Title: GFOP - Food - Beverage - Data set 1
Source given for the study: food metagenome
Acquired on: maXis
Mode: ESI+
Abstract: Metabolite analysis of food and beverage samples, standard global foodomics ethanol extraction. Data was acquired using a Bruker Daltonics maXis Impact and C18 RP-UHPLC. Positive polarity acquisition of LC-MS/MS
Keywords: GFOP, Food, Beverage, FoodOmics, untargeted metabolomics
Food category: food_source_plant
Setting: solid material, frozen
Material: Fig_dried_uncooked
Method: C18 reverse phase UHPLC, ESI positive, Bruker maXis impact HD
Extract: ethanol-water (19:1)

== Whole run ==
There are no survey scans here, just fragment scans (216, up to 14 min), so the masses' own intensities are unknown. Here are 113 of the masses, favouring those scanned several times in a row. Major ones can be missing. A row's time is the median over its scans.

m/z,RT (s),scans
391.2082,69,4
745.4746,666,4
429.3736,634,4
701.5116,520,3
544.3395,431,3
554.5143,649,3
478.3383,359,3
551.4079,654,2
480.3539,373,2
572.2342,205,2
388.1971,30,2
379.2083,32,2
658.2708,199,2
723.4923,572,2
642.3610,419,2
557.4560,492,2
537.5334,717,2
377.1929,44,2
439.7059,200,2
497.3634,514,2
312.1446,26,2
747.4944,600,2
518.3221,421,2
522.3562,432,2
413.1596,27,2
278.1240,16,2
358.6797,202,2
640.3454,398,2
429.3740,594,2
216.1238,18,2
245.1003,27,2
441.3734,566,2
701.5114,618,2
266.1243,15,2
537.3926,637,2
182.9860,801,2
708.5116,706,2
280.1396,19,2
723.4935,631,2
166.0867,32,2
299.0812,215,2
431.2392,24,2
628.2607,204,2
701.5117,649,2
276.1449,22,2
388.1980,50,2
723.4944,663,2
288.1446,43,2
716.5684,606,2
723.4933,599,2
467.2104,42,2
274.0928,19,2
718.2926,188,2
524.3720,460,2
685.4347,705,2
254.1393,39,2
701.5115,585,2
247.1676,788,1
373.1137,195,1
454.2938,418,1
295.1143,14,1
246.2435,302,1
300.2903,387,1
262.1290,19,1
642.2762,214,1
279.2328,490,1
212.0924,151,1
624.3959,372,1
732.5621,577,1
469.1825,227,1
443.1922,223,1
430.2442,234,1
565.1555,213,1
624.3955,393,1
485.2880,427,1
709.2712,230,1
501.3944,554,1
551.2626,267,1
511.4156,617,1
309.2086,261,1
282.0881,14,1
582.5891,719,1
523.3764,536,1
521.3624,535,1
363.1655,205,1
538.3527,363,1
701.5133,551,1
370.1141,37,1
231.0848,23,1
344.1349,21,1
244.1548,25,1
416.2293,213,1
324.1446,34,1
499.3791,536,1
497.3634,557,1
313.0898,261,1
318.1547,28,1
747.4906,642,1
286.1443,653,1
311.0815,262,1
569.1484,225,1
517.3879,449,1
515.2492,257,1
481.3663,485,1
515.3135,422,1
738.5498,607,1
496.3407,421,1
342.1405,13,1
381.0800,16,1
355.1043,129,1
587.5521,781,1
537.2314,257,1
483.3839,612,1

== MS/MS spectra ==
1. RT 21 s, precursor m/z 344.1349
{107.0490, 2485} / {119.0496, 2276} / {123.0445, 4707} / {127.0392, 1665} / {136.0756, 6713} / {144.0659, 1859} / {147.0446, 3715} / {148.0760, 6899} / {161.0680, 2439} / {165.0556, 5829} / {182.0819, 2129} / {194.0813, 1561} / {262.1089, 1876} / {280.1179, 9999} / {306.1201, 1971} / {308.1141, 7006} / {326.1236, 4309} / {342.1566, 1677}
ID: [M+H]+ of C15H21NO8; probably N-Fructosyl tyrosine, O=C(O)C(Cc1ccc(O)cc1)NCC1(O)OC(CO)C(O)C1O or a near isomer. Likely class: Carboxylic acids and derivatives.
Peak assignments: 326.1236 C15H20NO7+ loss of H2O; 308.1141 C15H18NO6+ loss of 2 H2O; 306.1201 C12H20NO8+ loss of C3H2; 280.1179 C14H18NO5+ loss of CH2O2 + H2O; 262.1089 C14H16NO4+; 194.0813 C10H12NO3+ loss of C5H10O5; 182.0819 C9H12NO3+ loss of C6H10O5; 165.0556 C9H9O3+ loss of C6H13NO5; 148.0760 C9H10NO+ loss of C6H12O7; 147.0446 C9H7O2+ loss of C6H15NO6; 144.0659 C6H10NO3+; 136.0756 C8H10NO+; 127.0392 C6H7O3+; 123.0445 C7H7O2+; 119.0496 C8H7O+; 107.0490 C7H7O+
Possible structures for C15H21NO8 [M+H]+ (probability): N-(1-deoxy-fructopyranos-1-yl)-tyrosine betaine, O=C(O)C(Cc1ccc(O)cc1)NCC1(O)OCC(O)C(O)C1O (0.16); N-Fructosyl tyrosine, O=C(O)C(Cc1ccc(O)cc1)NCC1(O)OC(CO)C(O)C1O (0.16); O=C(O)C(Cc1ccc(O)cc1)NCC(=O)C(O)C(O)C(O)CO (0.04); not listed (0.64)

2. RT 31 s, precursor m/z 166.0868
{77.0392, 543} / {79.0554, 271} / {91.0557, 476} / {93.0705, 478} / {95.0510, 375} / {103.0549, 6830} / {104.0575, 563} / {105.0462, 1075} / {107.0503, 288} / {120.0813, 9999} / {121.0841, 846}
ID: [M+H]+ of Phenylalanine (C9H11NO2); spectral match. NC(Cc1ccccc1)C(=O)O. Class: Organic acids and derivatives > Carboxylic acids and derivatives.
Peak assignments: 120.0813 C8H10N+ phenylalanine immonium; 103.0549 C8H7+ loss of CH5NO2; 93.0705 C7H9+ (piece *Cc1ccccc1); 79.0554 C6H7+ (piece *c1ccccc1)

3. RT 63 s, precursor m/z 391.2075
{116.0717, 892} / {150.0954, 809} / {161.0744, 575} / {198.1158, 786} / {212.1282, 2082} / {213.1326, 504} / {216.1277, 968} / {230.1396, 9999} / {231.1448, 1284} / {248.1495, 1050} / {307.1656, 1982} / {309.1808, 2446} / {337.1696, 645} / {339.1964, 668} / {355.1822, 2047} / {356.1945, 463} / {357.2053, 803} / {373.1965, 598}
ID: Likely formula C17H30N2O8 ([M+H]+, ion C17H31N2O8+). Likely class: Carboxylic acids and derivatives.
Peak assignments: 309.1808 C16H25N2O4+; 307.1656 C16H23N2O4+; 248.1495 C11H22NO5+ loss of C6H9NO3; 230.1396 C11H20NO4+ loss of C6H11NO4; 212.1282 C11H18NO3+ loss of C6H13NO5; 116.0717 C5H10NO2+
Possible structures for C17H30N2O8 [M+H]+ (probability): CC(C)CC(NCC(=O)C(O)C(O)C(O)CO)C(=O)N1CCCC1C(=O)O (in silico) (0.12); CCC(C)C(NCC(=O)C(O)C(O)C(O)CO)C(=O)N1CCCC1C(=O)O (in silico) (0.04); not listed (0.84)

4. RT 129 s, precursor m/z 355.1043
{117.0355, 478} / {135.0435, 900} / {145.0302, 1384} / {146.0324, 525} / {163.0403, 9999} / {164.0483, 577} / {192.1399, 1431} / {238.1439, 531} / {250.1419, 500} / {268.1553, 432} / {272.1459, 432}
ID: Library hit: Chlorogenic Acid; C16H18O9; [M+H]+; O=C(C=Cc1ccc(O)c(O)c1)OC1CC(O)(C(=O)O)CC(O)C1O. Ambiguous: Cryptochlorogenic acid (O=C(C=Cc1ccc(O)c(O)c1)OC1C(O)CC(O)(C(=O)O)CC1O) fits too. Class: Organooxygen compounds.
Peak assignments: 163.0403 C9H7O3+ loss of C7H12O6

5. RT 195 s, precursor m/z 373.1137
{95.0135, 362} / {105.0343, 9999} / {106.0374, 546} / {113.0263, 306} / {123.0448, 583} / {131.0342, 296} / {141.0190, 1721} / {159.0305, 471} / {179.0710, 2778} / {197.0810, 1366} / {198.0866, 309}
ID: 6-(3-benzoyloxy-2-hydroxypropoxy)-3,4,5-trihydroxyoxane-2-carboxylic acid, C16H20O10, [M+H]+, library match (level 2). SMILES C1(O)C(O)C(OCC(O)COC(=O)c2ccccc2)OC(C(=O)O)C1O Regioisomers cannot be ruled out by MS2.
Peak assignments: 197.0810 C10H13O4+ loss of C6H8O6; 179.0710 C10H11O3+ loss of C6H10O7; 159.0305 C6H7O5+; 141.0190 C6H5O4+; 123.0448 C7H7O2+; 105.0343 C7H5O+; 95.0135 C5H3O2+

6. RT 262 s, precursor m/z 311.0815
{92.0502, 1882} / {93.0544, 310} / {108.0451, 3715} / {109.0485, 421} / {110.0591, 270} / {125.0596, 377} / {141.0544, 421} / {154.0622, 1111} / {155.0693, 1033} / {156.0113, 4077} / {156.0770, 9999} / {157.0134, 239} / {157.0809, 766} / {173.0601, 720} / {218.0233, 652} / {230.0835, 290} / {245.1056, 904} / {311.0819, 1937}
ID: Likely Sulfadimethoxine, COc1cc(NS(=O)(=O)c2ccc(N)cc2)nc(OC)n1 (C12H14N4O4S, [M+H]+). Likely class: Benzene and substituted derivatives.
Peak assignments: 311.0819 C12H15N4O4S+ (precursor); 245.1056 C12H13N4O2+ loss of H2O2S; 218.0233 C6H8N3O4S+ (piece *S(=O)(=O)Nc1cc(OC)nc(OC)n1); 156.0770 C6H10N3O2+ (piece *Nc1cc(OC)nc(OC)n1); 156.0113 C6H6NO2S+ (piece *S(=O)(=O)c1ccc(N)cc1); 155.0693 C6H9N3O2+•; 154.0622 C6H8N3O2+ (piece *Nc1cc(OC)nc(OC)n1); 141.0544 C7H9O3+ loss of C5H6N4OS; 108.0451 C6H6NO+; 92.0502 C6H6N+ (piece *c1ccc(N)cc1)
Possible structures for C12H14N4O4S [M+H]+ (probability): Sulfadimethoxine, COc1cc(NS(=O)(=O)c2ccc(N)cc2)nc(OC)n1 (0.79); sulphamoprine, COc1cc(OC)nc(NS(=O)(=O)c2ccc(N)cc2)n1 (0.09); Sulfadoxine, COc1ncnc(NS(=O)(=O)c2ccc(N)cc2)c1OC (0.05); not listed (0.07)

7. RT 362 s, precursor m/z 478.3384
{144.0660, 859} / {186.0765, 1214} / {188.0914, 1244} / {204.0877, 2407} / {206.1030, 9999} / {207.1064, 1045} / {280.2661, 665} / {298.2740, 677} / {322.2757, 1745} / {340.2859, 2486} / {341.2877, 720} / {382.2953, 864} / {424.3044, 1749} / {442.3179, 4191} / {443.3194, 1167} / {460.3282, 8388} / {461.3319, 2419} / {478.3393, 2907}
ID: Likely formula C24H47NO8 ([M+H]+, ion C24H48NO8+).
Peak assignments: 478.3393 C24H48NO8+ (precursor); 460.3282 C24H46NO7+ loss of H2O; 442.3179 C24H44NO6+ loss of 2 H2O; 382.2953 C22H40NO4+; 340.2859 C20H38NO3+ loss of C4H10O5; 298.2740 C18H36NO2+ loss of C6H12O6; 280.2661 C18H34NO+ loss of C6H14O7; 206.1030 C8H16NO5+; 204.0877 C8H14NO5+; 186.0765 C8H12NO4+; 144.0660 C6H10NO3+

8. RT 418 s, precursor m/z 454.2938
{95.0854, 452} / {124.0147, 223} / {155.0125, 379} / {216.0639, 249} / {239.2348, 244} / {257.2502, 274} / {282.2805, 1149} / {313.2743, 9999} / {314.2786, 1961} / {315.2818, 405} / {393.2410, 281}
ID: LPE 16:0, C21H44NO7P, [M+H]+; lysophosphatidylethanolamine by its class-specific fragments.
Peak assignments: 313.2743 C19H37O3+ loss of C2H8NO4P; 282.2805 C18H36NO+ loss of C3H9O6P; 95.0854 C7H11+

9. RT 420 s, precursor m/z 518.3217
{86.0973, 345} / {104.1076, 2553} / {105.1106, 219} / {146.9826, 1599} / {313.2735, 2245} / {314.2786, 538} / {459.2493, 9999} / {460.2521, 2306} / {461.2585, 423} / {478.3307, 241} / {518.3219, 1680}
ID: Tentative: LPC 16:0 (C24H50NO7P, [M+Na]+). The spectrum gives chain length, not branching or attachment site. Compound class: lysophosphatidylcholine.
Peak assignments: 518.3219 C24H50NNaO7P+ (precursor); 459.2493 C21H41NaO7P+ loss of C3H9N; 313.2735 C19H37O3+; 146.9826 C2H5NaO4P+; 104.1076 C5H14NO+; 86.0973 C5H12N+

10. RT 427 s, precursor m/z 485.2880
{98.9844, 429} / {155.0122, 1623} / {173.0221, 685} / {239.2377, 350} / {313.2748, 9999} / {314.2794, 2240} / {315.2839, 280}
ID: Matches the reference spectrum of LPG 16:0: C22H45O9P, ion [M+H]+. The spectrum gives chain length, not branching or attachment site. (lysophosphatidylglycerol).
Peak assignments: 313.2748 C19H37O3+ loss of C3H9O6P; 239.2377 C16H31O+; 173.0221 C3H10O6P+

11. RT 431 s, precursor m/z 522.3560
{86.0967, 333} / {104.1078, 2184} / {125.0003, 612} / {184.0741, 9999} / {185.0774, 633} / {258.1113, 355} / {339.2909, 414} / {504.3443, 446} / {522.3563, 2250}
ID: [M+H]+ of LPC 18:1, C26H52NO7P (rule-based lipid annotation).
Peak assignments: 522.3563 C26H53NO7P+ (precursor); 339.2909 C21H39O3+ loss of C5H14NO4P; 184.0741 C5H15NO4P+; 125.0003 C2H6O4P+; 104.1078 C5H14NO+

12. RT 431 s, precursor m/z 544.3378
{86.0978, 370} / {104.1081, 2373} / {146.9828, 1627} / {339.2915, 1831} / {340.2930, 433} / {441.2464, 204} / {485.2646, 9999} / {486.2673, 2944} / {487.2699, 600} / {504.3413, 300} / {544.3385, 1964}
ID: Elutes with scan 11, and together they fit one molecule, C26H52NO7P, as [M+H]+ there and [M+Na]+ here. So this ion is probably C26H52NNaO7P+.
Peak assignments: 544.3385 C26H52NNaO7P+ (precursor); 485.2646 C23H43NaO7P+ loss of C3H9N; 339.2915 C21H39O3+; 146.9828 C2H5NaO4P+; 104.1081 C5H14NO+

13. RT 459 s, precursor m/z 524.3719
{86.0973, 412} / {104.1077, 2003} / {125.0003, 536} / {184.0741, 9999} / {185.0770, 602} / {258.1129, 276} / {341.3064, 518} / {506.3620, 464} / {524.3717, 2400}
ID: [M+H]+ of LPC 18:0, C26H54NO7P (rule-based lipid annotation). Branching and the place of the chain on the backbone are not determined.
Peak assignments: 524.3717 C26H55NO7P+ (precursor); 506.3620 C26H53NO6P+ loss of H2O; 341.3064 C21H41O3+ loss of C5H14NO4P; 184.0741 C5H15NO4P+; 125.0003 C2H6O4P+; 104.1077 C5H14NO+; 86.0973 C5H12N+

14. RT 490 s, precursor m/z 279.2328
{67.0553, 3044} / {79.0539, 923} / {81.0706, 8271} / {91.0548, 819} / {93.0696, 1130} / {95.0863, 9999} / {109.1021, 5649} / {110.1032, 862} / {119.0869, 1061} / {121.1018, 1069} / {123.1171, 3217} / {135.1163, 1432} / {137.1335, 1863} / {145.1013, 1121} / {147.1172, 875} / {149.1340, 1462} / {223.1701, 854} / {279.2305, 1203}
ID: Lipid FA 18:3 (C18H30O2, [M+H]+), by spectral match. (fatty acid).
Peak assignments: 279.2305 C18H31O2+ (precursor); 223.1701 C14H23O2+ loss of C4H8; 149.1340 C11H17+ loss of C7H14O2; 147.1172 C11H15+ loss of C7H16O2; 145.1013 C11H13+; 137.1335 C10H17+ loss of C8H14O2; 123.1171 C9H15+ loss of C9H16O2; 121.1018 C9H13+ loss of C9H18O2; 119.0869 C9H11+ loss of C9H20O2; 109.1021 C8H13+ loss of C10H18O2; 95.0863 C7H11+ loss of C11H20O2; 93.0696 C7H9+ loss of C11H22O2; 91.0548 C7H7+ loss of C11H24O2; 81.0706 C6H9+ loss of C12H22O2; 79.0539 C6H7+; 67.0553 C5H7+

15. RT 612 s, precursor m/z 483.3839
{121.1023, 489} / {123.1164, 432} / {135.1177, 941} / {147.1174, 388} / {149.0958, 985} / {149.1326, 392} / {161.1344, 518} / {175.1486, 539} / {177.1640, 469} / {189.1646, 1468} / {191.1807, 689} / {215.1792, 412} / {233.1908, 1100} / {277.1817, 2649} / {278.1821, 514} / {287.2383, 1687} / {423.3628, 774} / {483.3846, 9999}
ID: Tentatively CC(=O)OC1CCC2(C)C(CCC3(C)C2C(=O)C=C2C4C(C)C(C)CCC4(C)CCC23C)C1(C)C or a related isomer (C32H50O3, [M+H]+). Likely class: Prenol lipids.
Peak assignments: 483.3846 C32H51O3+ (precursor); 423.3628 C30H47O+ loss of C2H4O2; 287.2383 C20H31O+ loss of C12H20O2; 277.1817 C17H25O3+; 233.1908 C16H25O+; 191.1807 C14H23+; 189.1646 C14H21+; 177.1640 C13H21+; 175.1486 C13H19+; 149.1326 C11H17+; 147.1174 C11H15+; 135.1177 C10H15+; 121.1023 C9H13+
Possible structures for C32H50O3 [M+H]+ (probability): CC(=O)OC1CCC2(C)C(CCC3(C)C2C(=O)C=C2C4C(C)C(C)CCC4(C)CCC23C)C1(C)C (0.17); CC(=O)OC1CCC2(C)C(CCC3(C)C2C(=O)C=C2C4CC(C)(C)CCC4(C)CCC23C)C1(C)C (0.09); CC(=O)OC1CCC2(C)C3=CC(=O)C4C5CC(C)(C)CCC5(C)CCC4(C)C3(C)CCC2C1(C)C (0.04); CC(=O)OC1CCC2(C)C(CCC3(C)C2C(=O)C=C2C4C(C(C)C)CCC4(C)CCC23C)C1(C)C (0.04); not listed (0.66)

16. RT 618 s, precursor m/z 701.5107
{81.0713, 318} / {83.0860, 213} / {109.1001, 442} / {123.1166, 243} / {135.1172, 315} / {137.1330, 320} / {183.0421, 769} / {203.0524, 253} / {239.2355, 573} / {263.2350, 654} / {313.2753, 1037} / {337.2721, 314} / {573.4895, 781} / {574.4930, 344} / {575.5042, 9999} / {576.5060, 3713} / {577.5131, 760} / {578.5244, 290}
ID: Tentatively 1-palmitoyl-2-linoleoyl-glycero-3-phosphoethanol, CCCCCC=CCC=CCCCCCCCC(=O)OC(COC(=O)CCCCCCCCCCCCCCC)COP(=O)(O)OCC or a related isomer (C39H73O8P, [M+H]+). Likely class: Glycerophospholipids.
Peak assignments: 575.5042 C37H67O4+ loss of C2H7O4P; 573.4895 C37H65O4+; 313.2753 C19H37O3+; 183.0421 C5H12O5P+

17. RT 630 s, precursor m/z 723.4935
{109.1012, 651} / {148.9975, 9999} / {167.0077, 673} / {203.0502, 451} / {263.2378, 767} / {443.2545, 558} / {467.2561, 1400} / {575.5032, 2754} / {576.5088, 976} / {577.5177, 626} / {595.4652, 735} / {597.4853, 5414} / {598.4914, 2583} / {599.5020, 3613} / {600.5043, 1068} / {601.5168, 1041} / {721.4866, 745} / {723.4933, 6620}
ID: Tentatively CCCCCC=CCC=CCCCCCCCC(=O)OCC(COP(=O)(O)OCC)OC(=O)CCCCCCCCCCCCCCC or a related isomer (C39H73O8P, [M+Na]+). Likely class: Glycerophospholipids.
Peak assignments: 601.5168 C37H70NaO4+ loss of C2H3O4P; 599.5020 C37H68NaO4+ loss of C2H5O4P; 577.5177 C35H70NaO4+ loss of C4H3O4P; 467.2561 C23H41NaO6P+; 443.2545 C21H41NaO6P+; 263.2378 C18H31O+; 148.9975 C2H7NaO4P+; 109.1012 C8H13+

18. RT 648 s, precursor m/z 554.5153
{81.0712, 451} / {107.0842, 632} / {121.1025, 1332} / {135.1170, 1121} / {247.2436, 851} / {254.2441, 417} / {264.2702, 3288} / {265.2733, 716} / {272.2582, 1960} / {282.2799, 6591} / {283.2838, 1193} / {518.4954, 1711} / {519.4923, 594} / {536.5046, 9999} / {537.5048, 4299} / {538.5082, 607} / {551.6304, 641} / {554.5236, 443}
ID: Likely formula C34H67NO4 ([M+H]+, ion C34H68NO4+). Likely class: Sphingolipids.
Peak assignments: 554.5236 C34H68NO4+ (precursor); 536.5046 C34H66NO3+ loss of H2O; 518.4954 C34H64NO2+ loss of 2 H2O; 282.2799 C18H36NO+; 272.2582 C16H34NO2+; 264.2702 C18H34N+; 247.2436 C18H31+; 135.1170 C10H15+; 121.1025 C9H13+; 81.0712 C6H9+

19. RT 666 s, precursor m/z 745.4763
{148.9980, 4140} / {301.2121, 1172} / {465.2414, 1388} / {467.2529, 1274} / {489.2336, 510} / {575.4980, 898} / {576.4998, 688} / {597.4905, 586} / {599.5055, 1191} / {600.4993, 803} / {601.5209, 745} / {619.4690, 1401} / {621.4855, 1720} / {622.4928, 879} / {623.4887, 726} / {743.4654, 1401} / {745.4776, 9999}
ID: Likely formula C41H71O8P ([M+Na]+, ion C41H71NaO8P+). A better scan would help confirm this.
Peak assignments: 745.4776 C41H71NaO8P+ (precursor); 622.4928 C39H67NaO4+•; 621.4855 C39H66NaO4+ loss of C2H5O4P; 148.9980 C2H7NaO4P+

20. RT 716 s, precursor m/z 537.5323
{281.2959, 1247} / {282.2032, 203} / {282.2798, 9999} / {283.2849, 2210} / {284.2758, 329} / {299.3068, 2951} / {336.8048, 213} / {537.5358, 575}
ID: Tentatively N-[2-(hexadecanoylamino)ethyl]hexadecanamide, CCCCCCCCCCCCCCCC(=O)NCCNC(=O)CCCCCCCCCCCCCCC or a related isomer (C34H68N2O2, [M+H]+). Likely class: Fatty Acyls.
Peak assignments: 537.5358 C34H69N2O2+ (precursor); 299.3068 C18H39N2O+; 282.2798 C18H36NO+; 281.2959 C18H37N2+

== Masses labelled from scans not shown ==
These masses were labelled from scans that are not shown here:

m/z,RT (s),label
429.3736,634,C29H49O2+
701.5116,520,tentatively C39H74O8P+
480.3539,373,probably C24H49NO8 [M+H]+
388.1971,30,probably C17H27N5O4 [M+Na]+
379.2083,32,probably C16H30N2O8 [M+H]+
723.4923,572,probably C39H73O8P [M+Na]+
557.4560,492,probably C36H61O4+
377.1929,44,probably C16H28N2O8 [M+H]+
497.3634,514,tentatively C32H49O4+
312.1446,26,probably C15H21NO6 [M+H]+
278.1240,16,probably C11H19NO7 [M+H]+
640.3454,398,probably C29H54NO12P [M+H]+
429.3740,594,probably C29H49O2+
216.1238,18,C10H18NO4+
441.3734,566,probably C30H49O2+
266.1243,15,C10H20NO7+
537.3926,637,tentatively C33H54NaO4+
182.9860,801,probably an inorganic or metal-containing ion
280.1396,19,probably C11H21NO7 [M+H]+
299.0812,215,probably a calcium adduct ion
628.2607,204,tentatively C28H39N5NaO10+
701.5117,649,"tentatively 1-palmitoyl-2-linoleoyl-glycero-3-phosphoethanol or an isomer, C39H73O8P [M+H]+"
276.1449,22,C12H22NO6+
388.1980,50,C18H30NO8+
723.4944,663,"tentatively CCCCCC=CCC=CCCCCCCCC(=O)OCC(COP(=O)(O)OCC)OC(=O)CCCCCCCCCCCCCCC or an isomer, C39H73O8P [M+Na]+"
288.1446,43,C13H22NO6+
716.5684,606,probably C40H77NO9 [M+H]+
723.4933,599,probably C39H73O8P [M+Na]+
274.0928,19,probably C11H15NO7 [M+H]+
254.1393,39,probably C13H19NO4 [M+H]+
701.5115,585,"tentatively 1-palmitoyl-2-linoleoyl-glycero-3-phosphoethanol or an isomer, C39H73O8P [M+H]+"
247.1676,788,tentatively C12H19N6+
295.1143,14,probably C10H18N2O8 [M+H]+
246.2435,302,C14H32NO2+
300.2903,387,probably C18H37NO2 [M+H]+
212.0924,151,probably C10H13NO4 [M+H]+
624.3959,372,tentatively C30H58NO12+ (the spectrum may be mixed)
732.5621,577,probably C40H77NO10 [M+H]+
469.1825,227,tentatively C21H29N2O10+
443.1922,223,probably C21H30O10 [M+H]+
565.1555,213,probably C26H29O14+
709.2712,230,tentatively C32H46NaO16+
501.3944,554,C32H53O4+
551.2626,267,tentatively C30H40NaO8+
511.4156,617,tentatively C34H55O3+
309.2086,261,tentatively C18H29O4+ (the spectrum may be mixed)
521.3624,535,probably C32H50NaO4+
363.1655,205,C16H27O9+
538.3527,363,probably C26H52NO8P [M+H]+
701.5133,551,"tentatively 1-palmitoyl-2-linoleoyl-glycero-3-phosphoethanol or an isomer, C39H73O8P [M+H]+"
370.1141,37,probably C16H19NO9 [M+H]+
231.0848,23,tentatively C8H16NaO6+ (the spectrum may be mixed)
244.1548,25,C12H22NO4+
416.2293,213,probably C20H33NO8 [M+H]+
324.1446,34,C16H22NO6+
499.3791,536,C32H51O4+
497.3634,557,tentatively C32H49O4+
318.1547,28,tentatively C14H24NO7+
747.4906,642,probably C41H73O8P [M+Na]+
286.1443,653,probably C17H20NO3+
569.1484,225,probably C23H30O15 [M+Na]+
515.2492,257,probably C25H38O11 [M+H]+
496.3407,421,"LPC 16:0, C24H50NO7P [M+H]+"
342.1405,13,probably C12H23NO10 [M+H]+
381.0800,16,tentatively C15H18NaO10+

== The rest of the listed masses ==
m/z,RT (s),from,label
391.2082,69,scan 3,probably C17H30N2O8 [M+H]+
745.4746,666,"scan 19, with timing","probably C41H71O8P [M+Na]+, though it may just be [M+2Na-H]+ of the molecule that gives 723.4944 (C39H73O8P)"
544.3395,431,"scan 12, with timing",probably [M+Na]+ of the molecule that gives 522.3562 (LPC 18:1)
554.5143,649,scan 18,probably C34H67NO4 [M+H]+
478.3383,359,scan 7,probably C24H47NO8 [M+H]+
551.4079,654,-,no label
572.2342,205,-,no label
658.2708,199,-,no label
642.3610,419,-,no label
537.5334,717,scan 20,"tentatively N-[2-(hexadecanoylamino)ethyl]hexadecanamide or an isomer, C34H68N2O2 [M+H]+, usually a lab contaminant"
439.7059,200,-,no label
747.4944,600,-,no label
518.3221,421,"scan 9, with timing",probably [M+Na]+ of the molecule that gives 496.3407 (LPC 16:0)
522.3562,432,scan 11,"LPC 18:1, C26H52NO7P [M+H]+"
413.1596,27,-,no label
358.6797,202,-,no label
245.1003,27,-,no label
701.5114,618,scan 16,"tentatively 1-palmitoyl-2-linoleoyl-glycero-3-phosphoethanol or an isomer, C39H73O8P [M+H]+"
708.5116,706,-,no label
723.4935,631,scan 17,"tentatively CCCCCC=CCC=CCCCCCCCC(=O)OCC(COP(=O)(O)OCC)OC(=O)CCCCCCCCCCCCCCC or an isomer, C39H73O8P [M+Na]+"
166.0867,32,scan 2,"putatively Phenylalanine, C9H11NO2 [M+H]+"
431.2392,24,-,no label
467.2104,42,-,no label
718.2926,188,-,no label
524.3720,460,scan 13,"LPC 18:0, C26H54NO7P [M+H]+"
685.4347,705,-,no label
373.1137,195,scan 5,"putatively 6-(3-benzoyloxy-2-hydroxypropoxy)-3,4,5-trihydroxyoxane-2-carboxylic acid or an isomer, C16H20O10 [M+H]+"
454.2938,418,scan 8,"LPE 16:0, C21H44NO7P [M+H]+"
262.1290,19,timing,probably [M+H-H2O]+ of the molecule that gives 280.1396 (C11H21NO7)
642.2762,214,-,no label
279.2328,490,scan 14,"putatively FA 18:3, C18H30O2 [M+H]+"
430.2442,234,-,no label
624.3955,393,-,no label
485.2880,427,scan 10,"putatively LPG 16:0, C22H45O9P [M+H]+"
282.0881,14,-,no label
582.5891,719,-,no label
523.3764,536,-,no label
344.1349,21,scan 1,"likely N-Fructosyl tyrosine or an isomer, C15H21NO8 [M+H]+"
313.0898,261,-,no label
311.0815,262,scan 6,"likely Sulfadimethoxine, C12H14N4O4S [M+H]+, often an added standard"
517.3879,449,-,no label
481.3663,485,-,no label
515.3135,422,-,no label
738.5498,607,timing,probably [M+Na]+ of the molecule that gives 716.5684 (C40H77NO9)
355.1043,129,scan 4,"putatively Chlorogenic Acid or an isomer, C16H18O9 [M+H]+"
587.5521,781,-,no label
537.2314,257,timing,probably [M+Na]+ of the molecule that gives 515.2492 (C25H38O11)
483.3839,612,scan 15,"tentatively CC(=O)OC1CCC2(C)C(CCC3(C)C2C(=O)C=C2C4C(C)C(C)CCC4(C)CCC23C)C1(C)C or an isomer, C32H50O3 [M+H]+"

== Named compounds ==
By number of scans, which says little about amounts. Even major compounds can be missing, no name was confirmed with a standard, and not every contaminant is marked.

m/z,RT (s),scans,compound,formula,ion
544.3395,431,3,LPC 18:1,C26H52NO7P,probably [M+Na]+
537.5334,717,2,"tentatively N-[2-(hexadecanoylamino)ethyl]hexadecanamide or an isomer, usually a lab contaminant",C34H68N2O2,[M+H]+
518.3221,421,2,LPC 16:0,C24H50NO7P,probably [M+Na]+
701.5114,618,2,tentatively 1-palmitoyl-2-linoleoyl-glycero-3-phosphoethanol or an isomer,C39H73O8P,[M+H]+
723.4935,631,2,tentatively CCCCCC=CCC=CCCCCCCCC(=O)OCC(COP(=O)(O)OCC)OC(=O)CCCCCCCCCCCCCCC or an isomer,C39H73O8P,[M+Na]+
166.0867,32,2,putatively Phenylalanine,C9H11NO2,[M+H]+
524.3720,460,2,LPC 18:0,C26H54NO7P,[M+H]+
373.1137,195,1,"putatively 6-(3-benzoyloxy-2-hydroxypropoxy)-3,4,5-trihydroxyoxane-2-carboxylic acid or an isomer",C16H20O10,[M+H]+
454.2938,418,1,LPE 16:0,C21H44NO7P,[M+H]+
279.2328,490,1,putatively FA 18:3,C18H30O2,[M+H]+
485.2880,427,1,putatively LPG 16:0,C22H45O9P,[M+H]+
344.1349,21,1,likely N-Fructosyl tyrosine or an isomer,C15H21NO8,[M+H]+
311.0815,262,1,"likely Sulfadimethoxine, often an added standard",C12H14N4O4S,[M+H]+
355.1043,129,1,putatively Chlorogenic Acid or an isomer,C16H18O9,[M+H]+
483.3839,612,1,tentatively CC(=O)OC1CCC2(C)C(CCC3(C)C2C(=O)C=C2C4C(C)C(C)CCC4(C)CCC23C)C1(C)C or an isomer,C32H50O3,[M+H]+